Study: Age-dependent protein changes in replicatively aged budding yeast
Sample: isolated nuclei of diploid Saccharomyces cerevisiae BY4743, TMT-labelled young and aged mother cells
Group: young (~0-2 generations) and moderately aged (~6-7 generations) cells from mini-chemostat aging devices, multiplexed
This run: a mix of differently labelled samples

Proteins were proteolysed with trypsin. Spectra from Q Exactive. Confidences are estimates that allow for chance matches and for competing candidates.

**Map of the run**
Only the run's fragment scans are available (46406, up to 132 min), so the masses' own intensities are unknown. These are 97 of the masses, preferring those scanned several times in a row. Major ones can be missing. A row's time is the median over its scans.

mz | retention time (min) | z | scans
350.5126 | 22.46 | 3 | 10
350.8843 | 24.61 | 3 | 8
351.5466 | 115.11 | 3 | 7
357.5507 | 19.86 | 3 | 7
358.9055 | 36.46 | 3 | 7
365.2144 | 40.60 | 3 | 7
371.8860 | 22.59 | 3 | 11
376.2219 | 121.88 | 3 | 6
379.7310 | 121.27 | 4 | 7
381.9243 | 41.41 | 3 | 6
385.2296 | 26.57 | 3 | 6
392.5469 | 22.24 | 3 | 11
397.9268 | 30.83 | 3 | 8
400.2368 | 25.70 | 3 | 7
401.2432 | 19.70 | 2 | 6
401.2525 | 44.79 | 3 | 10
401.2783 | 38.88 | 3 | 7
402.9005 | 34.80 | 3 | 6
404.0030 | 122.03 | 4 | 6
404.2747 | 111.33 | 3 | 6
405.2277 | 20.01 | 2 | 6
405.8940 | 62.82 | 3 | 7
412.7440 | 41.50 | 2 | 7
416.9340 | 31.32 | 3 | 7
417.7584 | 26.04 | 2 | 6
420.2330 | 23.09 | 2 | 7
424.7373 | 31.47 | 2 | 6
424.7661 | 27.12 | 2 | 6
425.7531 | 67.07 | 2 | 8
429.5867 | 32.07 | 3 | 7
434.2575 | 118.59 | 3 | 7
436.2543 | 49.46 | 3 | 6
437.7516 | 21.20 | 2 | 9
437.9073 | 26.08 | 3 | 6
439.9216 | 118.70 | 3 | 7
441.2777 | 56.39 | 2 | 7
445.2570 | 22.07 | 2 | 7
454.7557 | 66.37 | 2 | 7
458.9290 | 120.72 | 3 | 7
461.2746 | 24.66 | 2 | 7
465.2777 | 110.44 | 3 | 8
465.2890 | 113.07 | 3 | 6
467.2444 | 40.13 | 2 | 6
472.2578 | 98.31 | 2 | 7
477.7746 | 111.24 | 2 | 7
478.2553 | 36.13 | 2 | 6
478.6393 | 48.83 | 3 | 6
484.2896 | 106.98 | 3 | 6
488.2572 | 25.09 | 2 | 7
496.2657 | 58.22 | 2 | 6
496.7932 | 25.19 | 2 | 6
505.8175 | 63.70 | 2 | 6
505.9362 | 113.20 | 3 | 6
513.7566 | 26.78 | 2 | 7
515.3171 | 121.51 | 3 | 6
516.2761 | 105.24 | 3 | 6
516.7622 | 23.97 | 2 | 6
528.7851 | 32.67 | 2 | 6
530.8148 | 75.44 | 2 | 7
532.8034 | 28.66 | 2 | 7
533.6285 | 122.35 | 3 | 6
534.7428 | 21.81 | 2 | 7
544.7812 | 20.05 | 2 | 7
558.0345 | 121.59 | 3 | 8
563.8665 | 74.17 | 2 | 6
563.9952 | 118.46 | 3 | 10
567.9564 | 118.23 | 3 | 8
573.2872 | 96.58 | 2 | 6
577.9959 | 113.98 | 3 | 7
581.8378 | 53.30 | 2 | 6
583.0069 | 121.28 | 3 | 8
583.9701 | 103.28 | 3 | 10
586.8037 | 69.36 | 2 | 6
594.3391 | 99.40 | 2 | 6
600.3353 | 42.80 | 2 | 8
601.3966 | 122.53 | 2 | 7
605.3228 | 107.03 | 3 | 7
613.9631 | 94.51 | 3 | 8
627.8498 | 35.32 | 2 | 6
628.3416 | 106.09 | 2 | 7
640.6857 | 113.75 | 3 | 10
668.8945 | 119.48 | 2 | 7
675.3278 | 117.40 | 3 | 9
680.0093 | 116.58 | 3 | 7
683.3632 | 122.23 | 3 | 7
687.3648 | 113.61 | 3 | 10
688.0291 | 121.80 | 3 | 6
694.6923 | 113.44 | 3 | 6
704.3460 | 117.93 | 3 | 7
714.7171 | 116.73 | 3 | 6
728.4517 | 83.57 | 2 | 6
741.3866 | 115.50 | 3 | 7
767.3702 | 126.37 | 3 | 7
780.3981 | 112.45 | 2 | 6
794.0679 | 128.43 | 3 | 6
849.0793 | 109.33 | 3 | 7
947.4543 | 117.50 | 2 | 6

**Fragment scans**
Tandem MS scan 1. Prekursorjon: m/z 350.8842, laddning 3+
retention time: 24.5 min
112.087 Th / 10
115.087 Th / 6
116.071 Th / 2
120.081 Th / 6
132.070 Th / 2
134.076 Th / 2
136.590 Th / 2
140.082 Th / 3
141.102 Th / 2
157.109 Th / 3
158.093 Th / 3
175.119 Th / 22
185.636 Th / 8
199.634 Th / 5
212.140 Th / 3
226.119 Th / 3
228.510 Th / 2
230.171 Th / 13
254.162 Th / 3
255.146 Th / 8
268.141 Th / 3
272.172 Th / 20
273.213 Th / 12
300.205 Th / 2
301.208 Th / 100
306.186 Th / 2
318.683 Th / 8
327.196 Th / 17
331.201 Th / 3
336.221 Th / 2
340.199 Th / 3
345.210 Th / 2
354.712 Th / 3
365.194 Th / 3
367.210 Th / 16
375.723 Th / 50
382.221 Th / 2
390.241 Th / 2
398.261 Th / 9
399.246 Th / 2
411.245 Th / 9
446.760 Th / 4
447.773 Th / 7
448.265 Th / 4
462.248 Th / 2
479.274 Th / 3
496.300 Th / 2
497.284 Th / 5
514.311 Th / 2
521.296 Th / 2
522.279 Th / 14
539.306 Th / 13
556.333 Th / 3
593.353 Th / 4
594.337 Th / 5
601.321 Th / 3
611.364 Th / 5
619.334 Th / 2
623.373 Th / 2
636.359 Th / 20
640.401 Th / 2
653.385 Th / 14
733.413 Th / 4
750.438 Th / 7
Call: (tmt)-APPQRPR - 0.99
Fragment assignments:
112.087 Th / 10 = imm R-NH3
115.087 Th / 6 = ?
116.071 Th / 2 = ?
120.081 Th / 6 = ?
132.070 Th / 2 = ?
134.076 Th / 2 = ?
136.590 Th / 2 = y(2)^2
140.082 Th / 3 = ?
141.102 Th / 2 = ?
157.109 Th / 3 = y(1)-H2O
158.093 Th / 3 = y(1)-NH3
175.119 Th / 22 = y(1)
185.636 Th / 8 = ?
199.634 Th / 5 = ?
212.140 Th / 3 = ?
226.119 Th / 3 = int PQ
228.510 Th / 2 = ?
230.171 Th / 13 = whole tag
254.162 Th / 3 = y(2)-H2O
255.146 Th / 8 = y(2)-NH3
268.141 Th / 3 = ?
272.172 Th / 20 = y(2)
273.213 Th / 12 = a(1)
300.205 Th / 2 = ?
301.208 Th / 100 = b(1)
306.186 Th / 2 = ?
318.683 Th / 8 = y(5)-NH3^2
327.196 Th / 17 = y(5)^2
331.201 Th / 3 = ?
336.221 Th / 2 = ?
340.199 Th / 3 = ?
345.210 Th / 2 = precursor-NH3^3
354.712 Th / 3 = ?
365.194 Th / 3 = ?
367.210 Th / 16 = y(6)-NH3^2
375.723 Th / 50 = y(6)^2
382.221 Th / 2 = int PQR
390.241 Th / 2 = b(5)^2
398.261 Th / 9 = b(2)
399.246 Th / 2 = ?
411.245 Th / 9 = y(3)-NH3
446.760 Th / 4 = ?
447.773 Th / 7 = ?
448.265 Th / 4 = ?
462.248 Th / 2 = ?
479.274 Th / 3 = int PPQR
496.300 Th / 2 = ?
497.284 Th / 5 = ?
514.311 Th / 2 = ?
521.296 Th / 2 = ?
522.279 Th / 14 = ?
539.306 Th / 13 = y(4)-NH3
556.333 Th / 3 = y(4)
593.353 Th / 4 = ?
594.337 Th / 5 = ?
601.321 Th / 3 = ?
611.364 Th / 5 = ?
619.334 Th / 2 = ?
623.373 Th / 2 = b(4)
636.359 Th / 20 = y(5)-NH3
640.401 Th / 2 = ?
653.385 Th / 14 = y(5)
733.413 Th / 4 = y(6)-NH3
750.438 Th / 7 = y(6)

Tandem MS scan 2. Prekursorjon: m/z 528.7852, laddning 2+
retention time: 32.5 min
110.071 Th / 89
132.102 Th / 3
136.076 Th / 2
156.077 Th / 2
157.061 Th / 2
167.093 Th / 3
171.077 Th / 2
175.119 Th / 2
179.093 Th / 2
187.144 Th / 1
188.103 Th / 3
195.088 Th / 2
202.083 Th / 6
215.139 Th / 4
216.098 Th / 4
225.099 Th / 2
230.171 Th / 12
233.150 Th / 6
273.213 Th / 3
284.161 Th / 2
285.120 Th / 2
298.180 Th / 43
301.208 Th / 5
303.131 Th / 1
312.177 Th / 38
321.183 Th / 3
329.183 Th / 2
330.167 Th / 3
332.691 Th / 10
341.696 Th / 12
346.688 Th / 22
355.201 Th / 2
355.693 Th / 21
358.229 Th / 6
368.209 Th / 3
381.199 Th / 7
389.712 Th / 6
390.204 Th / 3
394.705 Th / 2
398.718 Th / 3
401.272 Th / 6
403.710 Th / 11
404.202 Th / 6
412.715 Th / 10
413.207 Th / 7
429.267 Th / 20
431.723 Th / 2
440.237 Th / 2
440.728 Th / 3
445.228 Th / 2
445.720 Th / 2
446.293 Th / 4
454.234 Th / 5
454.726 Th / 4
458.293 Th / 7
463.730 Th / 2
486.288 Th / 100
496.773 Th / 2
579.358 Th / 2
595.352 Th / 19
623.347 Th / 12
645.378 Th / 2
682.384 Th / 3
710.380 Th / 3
Call: (tmt)-AGAGHSNTL - 0.99
Fragment assignments:
110.071 Th / 89 = imm H
132.102 Th / 3 = y(1)
136.076 Th / 2 = ?
156.077 Th / 2 = ?
157.061 Th / 2 = ?
167.093 Th / 3 = int GH-CO
171.077 Th / 2 = ?
175.119 Th / 2 = ?
179.093 Th / 2 = ?
187.144 Th / 1 = ?
188.103 Th / 3 = int NT-CO
195.088 Th / 2 = int GH
202.083 Th / 6 = int SN
215.139 Th / 4 = y(2)-H2O
216.098 Th / 4 = int NT
225.099 Th / 2 = int HS
230.171 Th / 12 = whole tag
233.150 Th / 6 = y(2)
273.213 Th / 3 = a(1)
284.161 Th / 2 = ?
285.120 Th / 2 = int SNT-H2O
298.180 Th / 43 = ?
301.208 Th / 5 = b(1)
303.131 Th / 1 = int SNT
312.177 Th / 38 = b(5)^2
321.183 Th / 3 = ?
329.183 Th / 2 = y(3)-H2O
330.167 Th / 3 = y(3)-NH3
332.691 Th / 10 = ?
341.696 Th / 12 = ?
346.688 Th / 22 = b(6)-H2O^2
355.201 Th / 2 = ?
355.693 Th / 21 = b(6)^2
358.229 Th / 6 = b(2)
368.209 Th / 3 = ?
381.199 Th / 7 = ?
389.712 Th / 6 = ?
390.204 Th / 3 = ?
394.705 Th / 2 = ?
398.718 Th / 3 = ?
401.272 Th / 6 = a(3)
403.710 Th / 11 = b(7)-H2O^2
404.202 Th / 6 = b(7)-NH3^2
412.715 Th / 10 = b(7)^2
413.207 Th / 7 = ?
429.267 Th / 20 = b(3)
431.723 Th / 2 = ?
440.237 Th / 2 = ?
440.728 Th / 3 = ?
445.228 Th / 2 = ?
445.720 Th / 2 = ?
446.293 Th / 4 = ?
454.234 Th / 5 = b(8)-H2O^2
454.726 Th / 4 = b(8)-NH3^2
458.293 Th / 7 = a(4)
463.730 Th / 2 = ?
486.288 Th / 100 = b(4)
496.773 Th / 2 = ?
579.358 Th / 2 = ?
595.352 Th / 19 = a(5)
623.347 Th / 12 = b(5)
645.378 Th / 2 = ?
682.384 Th / 3 = a(6)
710.380 Th / 3 = b(6)

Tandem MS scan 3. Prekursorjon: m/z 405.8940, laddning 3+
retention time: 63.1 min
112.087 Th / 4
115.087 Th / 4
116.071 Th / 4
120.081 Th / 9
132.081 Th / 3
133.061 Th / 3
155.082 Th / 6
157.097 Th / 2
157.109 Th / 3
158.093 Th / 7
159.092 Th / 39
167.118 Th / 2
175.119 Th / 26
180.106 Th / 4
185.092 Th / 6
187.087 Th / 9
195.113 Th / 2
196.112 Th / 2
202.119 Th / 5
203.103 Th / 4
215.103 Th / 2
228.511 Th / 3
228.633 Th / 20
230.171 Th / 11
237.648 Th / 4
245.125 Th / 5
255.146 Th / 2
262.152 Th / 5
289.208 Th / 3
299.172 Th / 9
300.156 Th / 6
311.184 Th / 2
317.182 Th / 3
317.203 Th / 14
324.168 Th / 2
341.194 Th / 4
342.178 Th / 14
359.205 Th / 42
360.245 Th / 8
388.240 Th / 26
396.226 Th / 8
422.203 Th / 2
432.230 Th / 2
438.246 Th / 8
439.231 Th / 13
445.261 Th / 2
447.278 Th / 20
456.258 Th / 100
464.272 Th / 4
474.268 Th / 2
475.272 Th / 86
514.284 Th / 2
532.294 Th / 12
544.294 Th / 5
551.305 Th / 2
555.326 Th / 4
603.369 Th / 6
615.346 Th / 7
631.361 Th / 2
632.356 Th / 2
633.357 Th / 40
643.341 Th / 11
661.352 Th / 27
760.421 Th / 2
Call: (tmt)-SASWVPPSR - 0.99
Fragment assignments:
112.087 Th / 4 = imm R-NH3
115.087 Th / 4 = ?
116.071 Th / 4 = ?
120.081 Th / 9 = ?
132.081 Th / 3 = ?
133.061 Th / 3 = ?
155.082 Th / 6 = ?
157.097 Th / 2 = int PS-CO
157.109 Th / 3 = y(1)-H2O
158.093 Th / 7 = y(1)-NH3
159.092 Th / 39 = imm W
167.118 Th / 2 = int PP-CO
175.119 Th / 26 = y(1)
180.106 Th / 4 = y(3)^2
185.092 Th / 6 = int PS
187.087 Th / 9 = ?
195.113 Th / 2 = int PP
196.112 Th / 2 = ?
202.119 Th / 5 = ?
203.103 Th / 4 = ?
215.103 Th / 2 = ?
228.511 Th / 3 = ?
228.633 Th / 20 = y(4)^2
230.171 Th / 11 = whole tag
237.648 Th / 4 = ?
245.125 Th / 5 = y(2)-NH3
255.146 Th / 2 = ?
262.152 Th / 5 = y(2)
289.208 Th / 3 = a(1)
299.172 Th / 9 = ?
300.156 Th / 6 = ?
311.184 Th / 2 = ?
317.182 Th / 3 = ?
317.203 Th / 14 = b(1)
324.168 Th / 2 = ?
341.194 Th / 4 = y(3)-H2O
342.178 Th / 14 = y(3)-NH3
359.205 Th / 42 = y(3)
360.245 Th / 8 = a(2)
388.240 Th / 26 = b(2)
396.226 Th / 8 = ?
422.203 Th / 2 = ?
432.230 Th / 2 = ?
438.246 Th / 8 = y(4)-H2O
439.231 Th / 13 = y(4)-NH3
445.261 Th / 2 = ?
447.278 Th / 20 = a(3)
456.258 Th / 100 = y(4)
464.272 Th / 4 = ?
474.268 Th / 2 = ?
475.272 Th / 86 = b(3)
514.284 Th / 2 = ?
532.294 Th / 12 = ?
544.294 Th / 5 = ?
551.305 Th / 2 = ?
555.326 Th / 4 = y(5)
603.369 Th / 6 = ?
615.346 Th / 7 = ?
631.361 Th / 2 = ?
632.356 Th / 2 = ?
633.357 Th / 40 = a(4)
643.341 Th / 11 = b(4)-H2O
661.352 Th / 27 = b(4)
760.421 Th / 2 = b(5)

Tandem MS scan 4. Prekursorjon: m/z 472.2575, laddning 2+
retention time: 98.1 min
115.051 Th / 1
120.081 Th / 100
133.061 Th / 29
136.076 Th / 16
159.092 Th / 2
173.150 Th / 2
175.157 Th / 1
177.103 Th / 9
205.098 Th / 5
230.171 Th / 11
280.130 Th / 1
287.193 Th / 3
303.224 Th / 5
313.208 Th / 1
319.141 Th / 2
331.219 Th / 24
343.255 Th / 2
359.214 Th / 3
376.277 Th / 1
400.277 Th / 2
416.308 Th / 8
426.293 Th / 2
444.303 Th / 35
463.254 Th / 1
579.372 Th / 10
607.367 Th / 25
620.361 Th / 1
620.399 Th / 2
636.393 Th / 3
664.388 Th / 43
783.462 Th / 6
Call: (tmt)-TLYGFGG - 0.98
Fragment assignments:
115.051 Th / 1 = y(2)-H2O
120.081 Th / 100 = imm F
133.061 Th / 29 = y(2)
136.076 Th / 16 = imm Y
159.092 Th / 2 = ?
173.150 Th / 2 = ?
175.157 Th / 1 = ?
177.103 Th / 9 = int GF-CO
205.098 Th / 5 = int GF
230.171 Th / 11 = whole tag
280.130 Th / 1 = y(3)
287.193 Th / 3 = ?
303.224 Th / 5 = a(1)
313.208 Th / 1 = ?
319.141 Th / 2 = y(4)-H2O
331.219 Th / 24 = b(1)
343.255 Th / 2 = ?
359.214 Th / 3 = ?
376.277 Th / 1 = ?
400.277 Th / 2 = ?
416.308 Th / 8 = a(2)
426.293 Th / 2 = b(2)-H2O
444.303 Th / 35 = b(2)
463.254 Th / 1 = precursor-H2O^2
579.372 Th / 10 = a(3)
607.367 Th / 25 = b(3)
620.361 Th / 1 = ?
620.399 Th / 2 = ?
636.393 Th / 3 = a(4)
664.388 Th / 43 = b(4)
783.462 Th / 6 = ?

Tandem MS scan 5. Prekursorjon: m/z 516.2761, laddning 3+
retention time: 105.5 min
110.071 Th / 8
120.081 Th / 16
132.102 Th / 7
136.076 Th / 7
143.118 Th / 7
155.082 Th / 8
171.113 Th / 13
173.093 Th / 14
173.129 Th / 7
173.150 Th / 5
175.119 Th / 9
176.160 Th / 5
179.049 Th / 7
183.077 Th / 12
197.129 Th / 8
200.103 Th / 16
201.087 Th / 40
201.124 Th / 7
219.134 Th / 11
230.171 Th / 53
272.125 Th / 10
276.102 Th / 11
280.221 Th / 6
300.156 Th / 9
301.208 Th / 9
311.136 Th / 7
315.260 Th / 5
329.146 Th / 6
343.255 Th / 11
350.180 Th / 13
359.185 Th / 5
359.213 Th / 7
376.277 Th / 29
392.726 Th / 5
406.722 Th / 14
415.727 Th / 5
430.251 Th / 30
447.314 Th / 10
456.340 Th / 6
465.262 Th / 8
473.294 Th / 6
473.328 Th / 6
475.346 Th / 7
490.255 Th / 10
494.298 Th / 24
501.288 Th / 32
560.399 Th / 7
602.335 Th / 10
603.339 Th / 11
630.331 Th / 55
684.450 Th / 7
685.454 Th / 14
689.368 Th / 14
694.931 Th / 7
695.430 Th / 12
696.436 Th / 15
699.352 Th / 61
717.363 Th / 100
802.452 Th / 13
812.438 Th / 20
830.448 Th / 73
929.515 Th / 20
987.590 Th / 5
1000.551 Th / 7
Call: (tmt)-AEAESLVAEAQLS - 0.99
Fragment assignments:
110.071 Th / 8 = ?
120.081 Th / 16 = ?
132.102 Th / 7 = ?
136.076 Th / 7 = ?
143.118 Th / 7 = int VA-CO
155.082 Th / 8 = ?
171.113 Th / 13 = int VA
173.093 Th / 14 = int EA-CO
173.129 Th / 7 = ?
173.150 Th / 5 = ?
175.119 Th / 9 = ?
176.160 Th / 5 = ?
179.049 Th / 7 = ?
183.077 Th / 12 = int EA-H2O
197.129 Th / 8 = ?
200.103 Th / 16 = int AQ
201.087 Th / 40 = int EA
201.124 Th / 7 = y(2)-H2O
219.134 Th / 11 = y(2)
230.171 Th / 53 = whole tag
272.125 Th / 10 = int AEA
276.102 Th / 11 = ?
280.221 Th / 6 = ?
300.156 Th / 9 = int VAE
301.208 Th / 9 = b(1)
311.136 Th / 7 = int EAQ-H2O
315.260 Th / 5 = ?
329.146 Th / 6 = int EAQ
343.255 Th / 11 = ?
350.180 Th / 13 = ?
359.185 Th / 5 = ?
359.213 Th / 7 = ?
376.277 Th / 29 = ?
392.726 Th / 5 = ?
406.722 Th / 14 = ?
415.727 Th / 5 = ?
430.251 Th / 30 = b(2)
447.314 Th / 10 = ?
456.340 Th / 6 = ?
465.262 Th / 8 = ?
473.294 Th / 6 = a(3)
473.328 Th / 6 = ?
475.346 Th / 7 = ?
490.255 Th / 10 = ?
494.298 Th / 24 = ?
501.288 Th / 32 = b(3)
560.399 Th / 7 = ?
602.335 Th / 10 = a(4)
603.339 Th / 11 = ?
630.331 Th / 55 = b(4)
684.450 Th / 7 = ?
685.454 Th / 14 = ?
689.368 Th / 14 = a(5)
694.931 Th / 7 = ?
695.430 Th / 12 = ?
696.436 Th / 15 = ?
699.352 Th / 61 = b(5)-H2O
717.363 Th / 100 = b(5)
802.452 Th / 13 = a(6)
812.438 Th / 20 = b(6)-H2O
830.448 Th / 73 = b(6)
929.515 Th / 20 = b(7)
987.590 Th / 5 = ?
1000.551 Th / 7 = b(8)

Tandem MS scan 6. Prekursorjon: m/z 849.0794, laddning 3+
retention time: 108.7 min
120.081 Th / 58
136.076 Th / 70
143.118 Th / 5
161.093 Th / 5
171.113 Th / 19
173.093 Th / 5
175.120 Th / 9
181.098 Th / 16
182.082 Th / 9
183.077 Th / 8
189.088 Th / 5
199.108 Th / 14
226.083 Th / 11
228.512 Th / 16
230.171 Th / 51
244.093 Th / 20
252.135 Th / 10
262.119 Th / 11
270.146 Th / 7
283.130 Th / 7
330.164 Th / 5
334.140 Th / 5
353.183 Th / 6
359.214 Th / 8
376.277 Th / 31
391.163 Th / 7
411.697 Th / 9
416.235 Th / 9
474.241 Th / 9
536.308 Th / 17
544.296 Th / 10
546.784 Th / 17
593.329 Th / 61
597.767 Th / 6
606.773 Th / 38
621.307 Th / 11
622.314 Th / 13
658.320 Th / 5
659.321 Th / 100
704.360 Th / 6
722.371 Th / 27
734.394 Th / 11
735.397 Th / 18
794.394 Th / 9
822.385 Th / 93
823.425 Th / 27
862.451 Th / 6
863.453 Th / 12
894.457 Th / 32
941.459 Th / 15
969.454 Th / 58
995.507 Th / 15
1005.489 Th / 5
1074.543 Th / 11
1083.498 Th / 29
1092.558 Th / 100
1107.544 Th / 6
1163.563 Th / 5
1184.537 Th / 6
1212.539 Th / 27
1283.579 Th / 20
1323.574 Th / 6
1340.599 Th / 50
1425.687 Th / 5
Call: (tmt)-GEQDYFNEAGIPTATEGC(cam)K(tmt) - 0.99
Fragment assignments:
120.081 Th / 58 = imm F
136.076 Th / 70 = imm Y
143.118 Th / 5 = int GI-CO
161.093 Th / 5 = ?
171.113 Th / 19 = int GI
173.093 Th / 5 = int TA
175.120 Th / 9 = ?
181.098 Th / 16 = int PT-H2O
182.082 Th / 9 = ?
183.077 Th / 8 = ?
189.088 Th / 5 = ?
199.108 Th / 14 = int PT
226.083 Th / 11 = ?
228.512 Th / 16 = ?
230.171 Th / 51 = whole tag
244.093 Th / 20 = int QD
252.135 Th / 10 = int PTA-H2O
262.119 Th / 11 = int FN
270.146 Th / 7 = int PTA
283.130 Th / 7 = ?
330.164 Th / 5 = ?
334.140 Th / 5 = ?
353.183 Th / 6 = ?
359.214 Th / 8 = ?
376.277 Th / 31 = y(1)
391.163 Th / 7 = int FNE
411.697 Th / 9 = ?
416.235 Th / 9 = b(2)
474.241 Th / 9 = ?
536.308 Th / 17 = y(2)
544.296 Th / 10 = b(3)
546.784 Th / 17 = y(8)^2
593.329 Th / 61 = y(3)
597.767 Th / 6 = ?
606.773 Th / 38 = ?
621.307 Th / 11 = ?
622.314 Th / 13 = ?
658.320 Th / 5 = ?
659.321 Th / 100 = b(4)
704.360 Th / 6 = y(4)-H2O
722.371 Th / 27 = y(4)
734.394 Th / 11 = ?
735.397 Th / 18 = ?
794.394 Th / 9 = a(5)
822.385 Th / 93 = b(5)
823.425 Th / 27 = y(5)
862.451 Th / 6 = ?
863.453 Th / 12 = ?
894.457 Th / 32 = y(6)
941.459 Th / 15 = a(6)
969.454 Th / 58 = b(6)
995.507 Th / 15 = y(7)
1005.489 Th / 5 = ?
1074.543 Th / 11 = y(8)-H2O
1083.498 Th / 29 = b(7)
1092.558 Th / 100 = y(8)
1107.544 Th / 6 = ?
1163.563 Th / 5 = ?
1184.537 Th / 6 = a(8)
1212.539 Th / 27 = b(8)
1283.579 Th / 20 = b(9)
1323.574 Th / 6 = b(10)-NH3
1340.599 Th / 50 = b(10)
1425.687 Th / 5 = ?

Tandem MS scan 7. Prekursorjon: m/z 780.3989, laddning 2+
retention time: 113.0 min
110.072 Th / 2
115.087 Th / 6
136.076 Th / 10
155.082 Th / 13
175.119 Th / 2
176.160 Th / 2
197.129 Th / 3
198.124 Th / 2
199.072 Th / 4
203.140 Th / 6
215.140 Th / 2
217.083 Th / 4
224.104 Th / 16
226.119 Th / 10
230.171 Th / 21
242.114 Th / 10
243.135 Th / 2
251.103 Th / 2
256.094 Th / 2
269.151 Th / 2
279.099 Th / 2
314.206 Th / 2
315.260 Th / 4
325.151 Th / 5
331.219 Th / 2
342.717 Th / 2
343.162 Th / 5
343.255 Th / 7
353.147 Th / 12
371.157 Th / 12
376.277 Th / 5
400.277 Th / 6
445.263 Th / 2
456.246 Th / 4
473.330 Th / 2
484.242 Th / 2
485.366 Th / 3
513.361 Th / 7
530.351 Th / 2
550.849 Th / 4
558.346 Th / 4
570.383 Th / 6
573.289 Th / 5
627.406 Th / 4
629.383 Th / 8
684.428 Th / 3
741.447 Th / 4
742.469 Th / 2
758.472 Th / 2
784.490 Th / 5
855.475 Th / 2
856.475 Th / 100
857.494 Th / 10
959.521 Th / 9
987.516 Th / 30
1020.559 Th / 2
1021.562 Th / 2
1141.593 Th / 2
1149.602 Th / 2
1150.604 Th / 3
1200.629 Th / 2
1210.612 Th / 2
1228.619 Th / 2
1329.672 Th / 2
Call: (tmt)-LGLGGGGDMPGSELA - 0.99
Fragment assignments:
110.072 Th / 2 = ?
115.087 Th / 6 = ?
136.076 Th / 10 = ?
155.082 Th / 13 = int PG
175.119 Th / 2 = ?
176.160 Th / 2 = ?
197.129 Th / 3 = ?
198.124 Th / 2 = ?
199.072 Th / 4 = int SE-H2O
203.140 Th / 6 = y(2)
215.140 Th / 2 = int EL-CO
217.083 Th / 4 = int SE
224.104 Th / 16 = int PGS-H2O
226.119 Th / 10 = ?
230.171 Th / 21 = whole tag
242.114 Th / 10 = int PGS
243.135 Th / 2 = int EL
251.103 Th / 2 = ?
256.094 Th / 2 = ?
269.151 Th / 2 = ?
279.099 Th / 2 = ?
314.206 Th / 2 = ?
315.260 Th / 4 = a(1)
325.151 Th / 5 = ?
331.219 Th / 2 = ?
342.717 Th / 2 = ?
343.162 Th / 5 = ?
343.255 Th / 7 = b(1)
353.147 Th / 12 = ?
371.157 Th / 12 = int PGSE
376.277 Th / 5 = ?
400.277 Th / 6 = b(2)
445.263 Th / 2 = ?
456.246 Th / 4 = ?
473.330 Th / 2 = ?
484.242 Th / 2 = int PGSEL
485.366 Th / 3 = a(3)
513.361 Th / 7 = b(3)
530.351 Th / 2 = ?
550.849 Th / 4 = ?
558.346 Th / 4 = ?
570.383 Th / 6 = b(4)
573.289 Th / 5 = y(6)
627.406 Th / 4 = b(5)
629.383 Th / 8 = ?
684.428 Th / 3 = b(6)
741.447 Th / 4 = b(7)
742.469 Th / 2 = ?
758.472 Th / 2 = ?
784.490 Th / 5 = ?
855.475 Th / 2 = ?
856.475 Th / 100 = b(8)
857.494 Th / 10 = ?
959.521 Th / 9 = a(9)
987.516 Th / 30 = b(9)
1020.559 Th / 2 = ?
1021.562 Th / 2 = ?
1141.593 Th / 2 = b(11)
1149.602 Th / 2 = ?
1150.604 Th / 3 = ?
1200.629 Th / 2 = a(12)
1210.612 Th / 2 = b(12)-H2O
1228.619 Th / 2 = b(12)
1329.672 Th / 2 = ?

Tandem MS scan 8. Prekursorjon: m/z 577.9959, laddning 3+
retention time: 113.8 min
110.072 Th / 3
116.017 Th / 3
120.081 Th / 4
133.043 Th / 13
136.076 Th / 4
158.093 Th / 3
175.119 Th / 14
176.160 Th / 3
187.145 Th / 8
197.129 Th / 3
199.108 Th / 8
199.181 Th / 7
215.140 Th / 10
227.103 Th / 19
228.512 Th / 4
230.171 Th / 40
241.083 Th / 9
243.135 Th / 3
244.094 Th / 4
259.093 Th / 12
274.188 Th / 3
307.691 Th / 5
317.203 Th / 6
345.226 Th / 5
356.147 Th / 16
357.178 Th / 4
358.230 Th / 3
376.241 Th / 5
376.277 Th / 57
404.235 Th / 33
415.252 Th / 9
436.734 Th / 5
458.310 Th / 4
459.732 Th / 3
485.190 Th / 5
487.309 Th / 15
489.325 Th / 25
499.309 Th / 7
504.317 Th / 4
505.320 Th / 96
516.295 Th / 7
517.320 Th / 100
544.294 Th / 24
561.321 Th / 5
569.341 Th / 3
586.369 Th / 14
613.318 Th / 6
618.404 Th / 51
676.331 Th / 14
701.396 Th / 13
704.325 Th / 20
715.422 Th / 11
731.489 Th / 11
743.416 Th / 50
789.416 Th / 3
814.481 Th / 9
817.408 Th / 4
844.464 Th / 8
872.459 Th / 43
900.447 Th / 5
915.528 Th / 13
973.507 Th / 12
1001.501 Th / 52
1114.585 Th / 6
Call: (tmt)-SSLPEEELIEK(tmt) - 0.99
Fragment assignments:
110.072 Th / 3 = ?
116.017 Th / 3 = ?
120.081 Th / 4 = ?
133.043 Th / 13 = ?
136.076 Th / 4 = ?
158.093 Th / 3 = ?
175.119 Th / 14 = ?
176.160 Th / 3 = ?
187.145 Th / 8 = ?
197.129 Th / 3 = ?
199.108 Th / 8 = int PE-CO
199.181 Th / 7 = ?
215.140 Th / 10 = int EL-CO
227.103 Th / 19 = int PE
228.512 Th / 4 = ?
230.171 Th / 40 = whole tag
241.083 Th / 9 = int EE-H2O
243.135 Th / 3 = int EL
244.094 Th / 4 = ?
259.093 Th / 12 = int EE
274.188 Th / 3 = ?
307.691 Th / 5 = ?
317.203 Th / 6 = b(1)
345.226 Th / 5 = ?
356.147 Th / 16 = int PEE
357.178 Th / 4 = ?
358.230 Th / 3 = ?
376.241 Th / 5 = a(2)
376.277 Th / 57 = y(1)
404.235 Th / 33 = b(2)
415.252 Th / 9 = ?
436.734 Th / 5 = ?
458.310 Th / 4 = ?
459.732 Th / 3 = ?
485.190 Th / 5 = int PEEE
487.309 Th / 15 = y(2)-H2O
489.325 Th / 25 = a(3)
499.309 Th / 7 = b(3)-H2O
504.317 Th / 4 = ?
505.320 Th / 96 = y(2)
516.295 Th / 7 = ?
517.320 Th / 100 = b(3)
544.294 Th / 24 = ?
561.321 Th / 5 = ?
569.341 Th / 3 = ?
586.369 Th / 14 = ?
613.318 Th / 6 = ?
618.404 Th / 51 = y(3)
676.331 Th / 14 = ?
701.396 Th / 13 = ?
704.325 Th / 20 = ?
715.422 Th / 11 = a(5)
731.489 Th / 11 = y(4)
743.416 Th / 50 = b(5)
789.416 Th / 3 = ?
814.481 Th / 9 = ?
817.408 Th / 4 = ?
844.464 Th / 8 = a(6)
872.459 Th / 43 = b(6)
900.447 Th / 5 = ?
915.528 Th / 13 = ?
973.507 Th / 12 = a(7)
1001.501 Th / 52 = b(7)
1114.585 Th / 6 = b(8)

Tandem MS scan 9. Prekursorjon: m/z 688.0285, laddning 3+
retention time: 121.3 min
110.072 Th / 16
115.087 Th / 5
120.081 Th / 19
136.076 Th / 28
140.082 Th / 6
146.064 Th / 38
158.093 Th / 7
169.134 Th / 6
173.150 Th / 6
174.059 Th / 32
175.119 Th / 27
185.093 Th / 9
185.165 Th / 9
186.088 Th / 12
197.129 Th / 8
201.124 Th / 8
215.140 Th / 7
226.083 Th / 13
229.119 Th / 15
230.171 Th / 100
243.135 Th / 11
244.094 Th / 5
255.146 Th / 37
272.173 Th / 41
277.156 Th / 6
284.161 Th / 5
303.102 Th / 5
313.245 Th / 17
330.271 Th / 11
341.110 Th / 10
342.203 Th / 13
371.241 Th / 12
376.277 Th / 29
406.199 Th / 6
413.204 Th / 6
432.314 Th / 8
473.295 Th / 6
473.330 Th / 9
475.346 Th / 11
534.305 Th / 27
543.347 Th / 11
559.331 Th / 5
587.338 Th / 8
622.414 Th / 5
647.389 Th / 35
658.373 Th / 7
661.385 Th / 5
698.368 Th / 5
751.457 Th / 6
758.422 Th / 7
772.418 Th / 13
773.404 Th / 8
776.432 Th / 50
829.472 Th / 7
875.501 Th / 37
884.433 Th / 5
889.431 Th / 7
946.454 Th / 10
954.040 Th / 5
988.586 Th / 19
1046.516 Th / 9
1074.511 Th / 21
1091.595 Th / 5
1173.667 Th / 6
Call: (ac)-MENDK(tmt)GQLVELYVPR - 0.99
Fragment assignments:
110.072 Th / 16 = ?
115.087 Th / 5 = ?
120.081 Th / 19 = ?
136.076 Th / 28 = imm Y
140.082 Th / 6 = ?
146.064 Th / 38 = a(1)
158.093 Th / 7 = y(1)-NH3
169.134 Th / 6 = int VP-CO
173.150 Th / 6 = ?
174.059 Th / 32 = b(1)
175.119 Th / 27 = y(1)
185.093 Th / 9 = ?
185.165 Th / 9 = ?
186.088 Th / 12 = int GQ
197.129 Th / 8 = int VP
201.124 Th / 8 = int VE-CO
215.140 Th / 7 = int EL-CO
226.083 Th / 13 = int EN-H2O
229.119 Th / 15 = int VE
230.171 Th / 100 = whole tag
243.135 Th / 11 = int EL
244.094 Th / 5 = int EN
255.146 Th / 37 = y(2)-NH3
272.173 Th / 41 = y(2)
277.156 Th / 6 = int LY
284.161 Th / 5 = ?
303.102 Th / 5 = b(2)
313.245 Th / 17 = ?
330.271 Th / 11 = ?
341.110 Th / 10 = ?
342.203 Th / 13 = int LVE
371.241 Th / 12 = y(3)
376.277 Th / 29 = ?
406.199 Th / 6 = int ELY
413.204 Th / 6 = ?
432.314 Th / 8 = ?
473.295 Th / 6 = int DK(tmt)
473.330 Th / 9 = ?
475.346 Th / 11 = ?
534.305 Th / 27 = y(4)
543.347 Th / 11 = int K(tmt)GQ
559.331 Th / 5 = ?
587.338 Th / 8 = y(10)^2
622.414 Th / 5 = ?
647.389 Th / 35 = y(5)
658.373 Th / 7 = int DK(tmt)GQ
661.385 Th / 5 = ?
698.368 Th / 5 = ?
751.457 Th / 6 = ?
758.422 Th / 7 = y(6)-H2O
772.418 Th / 13 = ?
773.404 Th / 8 = ?
776.432 Th / 50 = y(6)
829.472 Th / 7 = ?
875.501 Th / 37 = y(7)
884.433 Th / 5 = ?
889.431 Th / 7 = b(5)
946.454 Th / 10 = b(6)
954.040 Th / 5 = ?
988.586 Th / 19 = y(8)
1046.516 Th / 9 = a(7)
1074.511 Th / 21 = b(7)
1091.595 Th / 5 = ?
1173.667 Th / 6 = y(10)

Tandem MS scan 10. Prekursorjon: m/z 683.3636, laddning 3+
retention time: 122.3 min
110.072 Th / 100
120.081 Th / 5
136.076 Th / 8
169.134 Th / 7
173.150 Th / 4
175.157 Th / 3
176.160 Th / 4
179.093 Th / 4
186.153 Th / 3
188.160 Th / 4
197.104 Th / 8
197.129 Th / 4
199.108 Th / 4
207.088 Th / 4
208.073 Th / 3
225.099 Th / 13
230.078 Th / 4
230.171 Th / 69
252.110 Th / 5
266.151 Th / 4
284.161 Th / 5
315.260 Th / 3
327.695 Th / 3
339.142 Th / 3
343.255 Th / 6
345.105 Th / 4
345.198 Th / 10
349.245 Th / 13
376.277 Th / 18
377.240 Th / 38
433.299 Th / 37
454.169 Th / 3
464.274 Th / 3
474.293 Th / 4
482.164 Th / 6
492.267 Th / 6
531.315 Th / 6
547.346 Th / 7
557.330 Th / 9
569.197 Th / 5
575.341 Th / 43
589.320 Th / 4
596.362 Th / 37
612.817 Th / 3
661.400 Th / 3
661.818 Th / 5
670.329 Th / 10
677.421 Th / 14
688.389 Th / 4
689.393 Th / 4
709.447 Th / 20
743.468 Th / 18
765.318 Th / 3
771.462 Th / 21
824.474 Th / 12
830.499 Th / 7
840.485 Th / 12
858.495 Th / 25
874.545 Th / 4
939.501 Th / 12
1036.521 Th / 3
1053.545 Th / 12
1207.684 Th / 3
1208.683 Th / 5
Call: (tmt)-FPTPVSHNDDLYGK(tmt) - 0.99
Fragment assignments:
110.072 Th / 100 = imm H
120.081 Th / 5 = imm F
136.076 Th / 8 = imm Y
169.134 Th / 7 = int PV-CO
173.150 Th / 4 = ?
175.157 Th / 3 = ?
176.160 Th / 4 = ?
179.093 Th / 4 = ?
186.153 Th / 3 = ?
188.160 Th / 4 = ?
197.104 Th / 8 = int SH-CO
197.129 Th / 4 = int PV
199.108 Th / 4 = int PT
207.088 Th / 4 = int SH-H2O
208.073 Th / 3 = ?
225.099 Th / 13 = int SH
230.078 Th / 4 = int ND
230.171 Th / 69 = whole tag
252.110 Th / 5 = int HN
266.151 Th / 4 = int PVS-H2O
284.161 Th / 5 = int PVS
315.260 Th / 3 = ?
327.695 Th / 3 = ?
339.142 Th / 3 = int SHN
343.255 Th / 6 = ?
345.105 Th / 4 = int NDD
345.198 Th / 10 = ?
349.245 Th / 13 = a(1)
376.277 Th / 18 = y(1)
377.240 Th / 38 = b(1)
433.299 Th / 37 = y(2)
454.169 Th / 3 = int SHND
464.274 Th / 3 = ?
474.293 Th / 4 = b(2)
482.164 Th / 6 = int HNDD
492.267 Th / 6 = ?
531.315 Th / 6 = ?
547.346 Th / 7 = a(3)
557.330 Th / 9 = b(3)-H2O
569.197 Th / 5 = ?
575.341 Th / 43 = b(3)
589.320 Th / 4 = ?
596.362 Th / 37 = y(3)
612.817 Th / 3 = b(9)^2
661.400 Th / 3 = ?
661.818 Th / 5 = b(10)-NH3^2
670.329 Th / 10 = b(10)^2
677.421 Th / 14 = ?
688.389 Th / 4 = ?
689.393 Th / 4 = ?
709.447 Th / 20 = y(4)
743.468 Th / 18 = a(5)
765.318 Th / 3 = ?
771.462 Th / 21 = b(5)
824.474 Th / 12 = y(5)
830.499 Th / 7 = a(6)
840.485 Th / 12 = b(6)-H2O
858.495 Th / 25 = b(6)
874.545 Th / 4 = ?
939.501 Th / 12 = y(6)
1036.521 Th / 3 = y(7)-NH3
1053.545 Th / 12 = y(7)
1207.684 Th / 3 = ?
1208.683 Th / 5 = ?

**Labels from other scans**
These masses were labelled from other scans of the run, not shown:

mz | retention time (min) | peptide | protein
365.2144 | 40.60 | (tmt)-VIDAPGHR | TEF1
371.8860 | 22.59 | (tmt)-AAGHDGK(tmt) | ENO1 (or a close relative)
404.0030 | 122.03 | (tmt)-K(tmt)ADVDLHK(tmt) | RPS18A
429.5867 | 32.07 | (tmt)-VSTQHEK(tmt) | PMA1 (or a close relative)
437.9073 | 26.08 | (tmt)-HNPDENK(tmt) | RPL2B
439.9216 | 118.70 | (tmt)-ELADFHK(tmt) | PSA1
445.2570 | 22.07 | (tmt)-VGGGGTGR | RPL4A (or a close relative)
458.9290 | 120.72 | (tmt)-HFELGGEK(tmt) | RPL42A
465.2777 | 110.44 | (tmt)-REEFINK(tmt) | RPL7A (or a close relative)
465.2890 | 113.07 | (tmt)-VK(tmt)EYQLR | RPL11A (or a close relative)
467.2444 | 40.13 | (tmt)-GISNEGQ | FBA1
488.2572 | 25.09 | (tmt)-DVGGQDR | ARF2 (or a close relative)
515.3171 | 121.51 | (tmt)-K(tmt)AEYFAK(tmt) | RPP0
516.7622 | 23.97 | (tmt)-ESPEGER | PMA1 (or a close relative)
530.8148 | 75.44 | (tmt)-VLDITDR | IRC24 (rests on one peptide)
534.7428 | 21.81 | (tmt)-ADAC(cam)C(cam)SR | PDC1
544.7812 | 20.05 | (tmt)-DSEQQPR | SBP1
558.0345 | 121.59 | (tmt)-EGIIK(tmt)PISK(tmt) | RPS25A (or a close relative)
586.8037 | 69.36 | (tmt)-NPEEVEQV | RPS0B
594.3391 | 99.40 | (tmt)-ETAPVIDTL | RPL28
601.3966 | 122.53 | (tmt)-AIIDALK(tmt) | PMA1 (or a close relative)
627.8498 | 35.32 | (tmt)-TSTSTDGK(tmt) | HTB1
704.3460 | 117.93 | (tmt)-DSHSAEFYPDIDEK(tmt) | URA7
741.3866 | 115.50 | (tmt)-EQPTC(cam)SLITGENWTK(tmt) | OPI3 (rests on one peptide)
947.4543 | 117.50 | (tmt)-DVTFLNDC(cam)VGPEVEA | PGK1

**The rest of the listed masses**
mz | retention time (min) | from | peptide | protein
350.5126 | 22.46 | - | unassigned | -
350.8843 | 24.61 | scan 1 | (tmt)-APPQRPR | RPS26A (or a close relative)
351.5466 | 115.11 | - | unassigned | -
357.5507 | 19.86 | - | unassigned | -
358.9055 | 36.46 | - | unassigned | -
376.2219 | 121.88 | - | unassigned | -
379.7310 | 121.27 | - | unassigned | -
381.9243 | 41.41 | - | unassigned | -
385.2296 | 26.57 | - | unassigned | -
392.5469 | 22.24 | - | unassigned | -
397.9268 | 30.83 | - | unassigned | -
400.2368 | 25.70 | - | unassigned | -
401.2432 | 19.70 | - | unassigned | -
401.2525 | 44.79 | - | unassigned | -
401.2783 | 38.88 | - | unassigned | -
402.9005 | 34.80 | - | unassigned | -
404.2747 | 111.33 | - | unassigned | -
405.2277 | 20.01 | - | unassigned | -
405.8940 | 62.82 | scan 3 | (tmt)-SASWVPPSR | HXT6 (or a close relative)
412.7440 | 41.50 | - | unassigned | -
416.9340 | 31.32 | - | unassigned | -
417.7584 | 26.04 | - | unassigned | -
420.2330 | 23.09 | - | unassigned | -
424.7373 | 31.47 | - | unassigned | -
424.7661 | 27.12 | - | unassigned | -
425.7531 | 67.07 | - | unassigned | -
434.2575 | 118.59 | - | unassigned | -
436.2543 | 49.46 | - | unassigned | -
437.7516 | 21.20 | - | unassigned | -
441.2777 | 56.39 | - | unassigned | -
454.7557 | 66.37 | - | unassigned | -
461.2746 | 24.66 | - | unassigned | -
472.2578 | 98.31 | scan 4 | (tmt)-TLYGFGG | HHF1
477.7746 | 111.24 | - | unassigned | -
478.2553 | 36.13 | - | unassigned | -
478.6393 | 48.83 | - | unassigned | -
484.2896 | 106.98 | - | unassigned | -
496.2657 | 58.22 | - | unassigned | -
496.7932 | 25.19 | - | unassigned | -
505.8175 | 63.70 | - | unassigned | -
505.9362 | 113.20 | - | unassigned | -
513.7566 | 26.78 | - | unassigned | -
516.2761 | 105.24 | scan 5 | (tmt)-AEAESLVAEAQLS | PIL1 (or a close relative)
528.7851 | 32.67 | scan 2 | (tmt)-AGAGHSNTL | CDC19
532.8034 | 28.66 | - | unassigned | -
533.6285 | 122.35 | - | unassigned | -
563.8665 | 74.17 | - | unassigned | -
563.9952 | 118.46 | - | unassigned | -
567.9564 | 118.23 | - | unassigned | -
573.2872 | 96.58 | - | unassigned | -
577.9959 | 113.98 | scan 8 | (tmt)-SSLPEEELIEK(tmt) | SER3
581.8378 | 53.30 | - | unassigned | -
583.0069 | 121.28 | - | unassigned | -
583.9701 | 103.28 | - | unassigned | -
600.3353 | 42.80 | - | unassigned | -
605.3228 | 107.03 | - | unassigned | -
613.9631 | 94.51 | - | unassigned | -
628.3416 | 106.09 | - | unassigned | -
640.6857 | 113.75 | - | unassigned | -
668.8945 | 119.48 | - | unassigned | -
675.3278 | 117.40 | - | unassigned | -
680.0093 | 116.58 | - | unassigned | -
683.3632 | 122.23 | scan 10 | (tmt)-FPTPVSHNDDLYGK(tmt) | RPL1A
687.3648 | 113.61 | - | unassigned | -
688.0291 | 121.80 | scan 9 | (ac)-MENDK(tmt)GQLVELYVPR | RPS21A (or a close relative)
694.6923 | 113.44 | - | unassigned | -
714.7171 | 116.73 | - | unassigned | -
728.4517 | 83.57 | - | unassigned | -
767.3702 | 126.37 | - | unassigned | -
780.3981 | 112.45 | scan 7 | (tmt)-LGLGGGGDMPGSELA | PMA1 (or a close relative)
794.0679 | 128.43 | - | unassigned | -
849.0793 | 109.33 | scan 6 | (tmt)-GEQDYFNEAGIPTATEGC(cam)K(tmt) | MGM101

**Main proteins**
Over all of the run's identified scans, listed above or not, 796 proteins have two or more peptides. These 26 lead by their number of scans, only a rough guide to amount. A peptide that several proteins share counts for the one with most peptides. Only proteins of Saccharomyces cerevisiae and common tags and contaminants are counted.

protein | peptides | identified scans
Plasma membrane ATPase 1 (PMA1, P05030) | 88 | 242
Pyruvate kinase 1 (CDC19, P00549) | 52 | 112
Glyceraldehyde-3-phosphate dehydrogenase 3 (TDH3, P00359) | 38 | 104
Small ribosomal subunit protein uS3 (RPS3, P05750) | 29 | 104
Elongation factor 3A (YEF3, P16521) | 52 | 100
Heat shock protein SSA1 (SSA1, P10591) | 45 | 77
Multifunctional protein URA2 (URA2, P07259) | 49 | 71
Alcohol dehydrogenase 1 (ADH1, P00330) | 24 | 67
High-affinity hexose transporter HXT6 (HXT6, P39003) | 21 | 66
Ribosome-associated molecular chaperone SSB2 (SSB2, P40150) | 37 | 63
Elongation factor 1-alpha (TEF1, P02994) | 30 | 63
Actin (ACT1, P60010) | 25 | 57
Phosphoglycerate kinase (PGK1, P00560) | 27 | 56
Glycogen phosphorylase (GPH1, P06738) | 35 | 55
Elongation factor 2 (EFT1, P32324) | 34 | 55
Vacuolar protein sorting-associated protein 1 (VPS1, P21576) | 33 | 55
1,3-beta-glucan synthase component FKS1 (FKS1, P38631) | 32 | 54
Enolase 1 (ENO1, P00924) | 22 | 53
Phosphoglycerate mutase 1 (GPM1, P00950) | 18 | 53
Small ribosomal subunit protein uS13A (RPS18A, P0CX55) | 12 | 52
Acetyl-CoA carboxylase (ACC1, Q00955) | 43 | 49
Nuclear localization sequence-binding protein (NSR1, P27476) | 22 | 47
Large ribosomal subunit protein eL6B (RPL6B, P05739) | 14 | 46
Pyruvate decarboxylase isozyme 1 (PDC1, P06169) | 30 | 45
Large ribosomal subunit protein uL23 (RPL25, P04456) | 9 | 45
ATP-dependent 6-phosphofructokinase subunit alpha (PFK1, P16861) | 35 | 44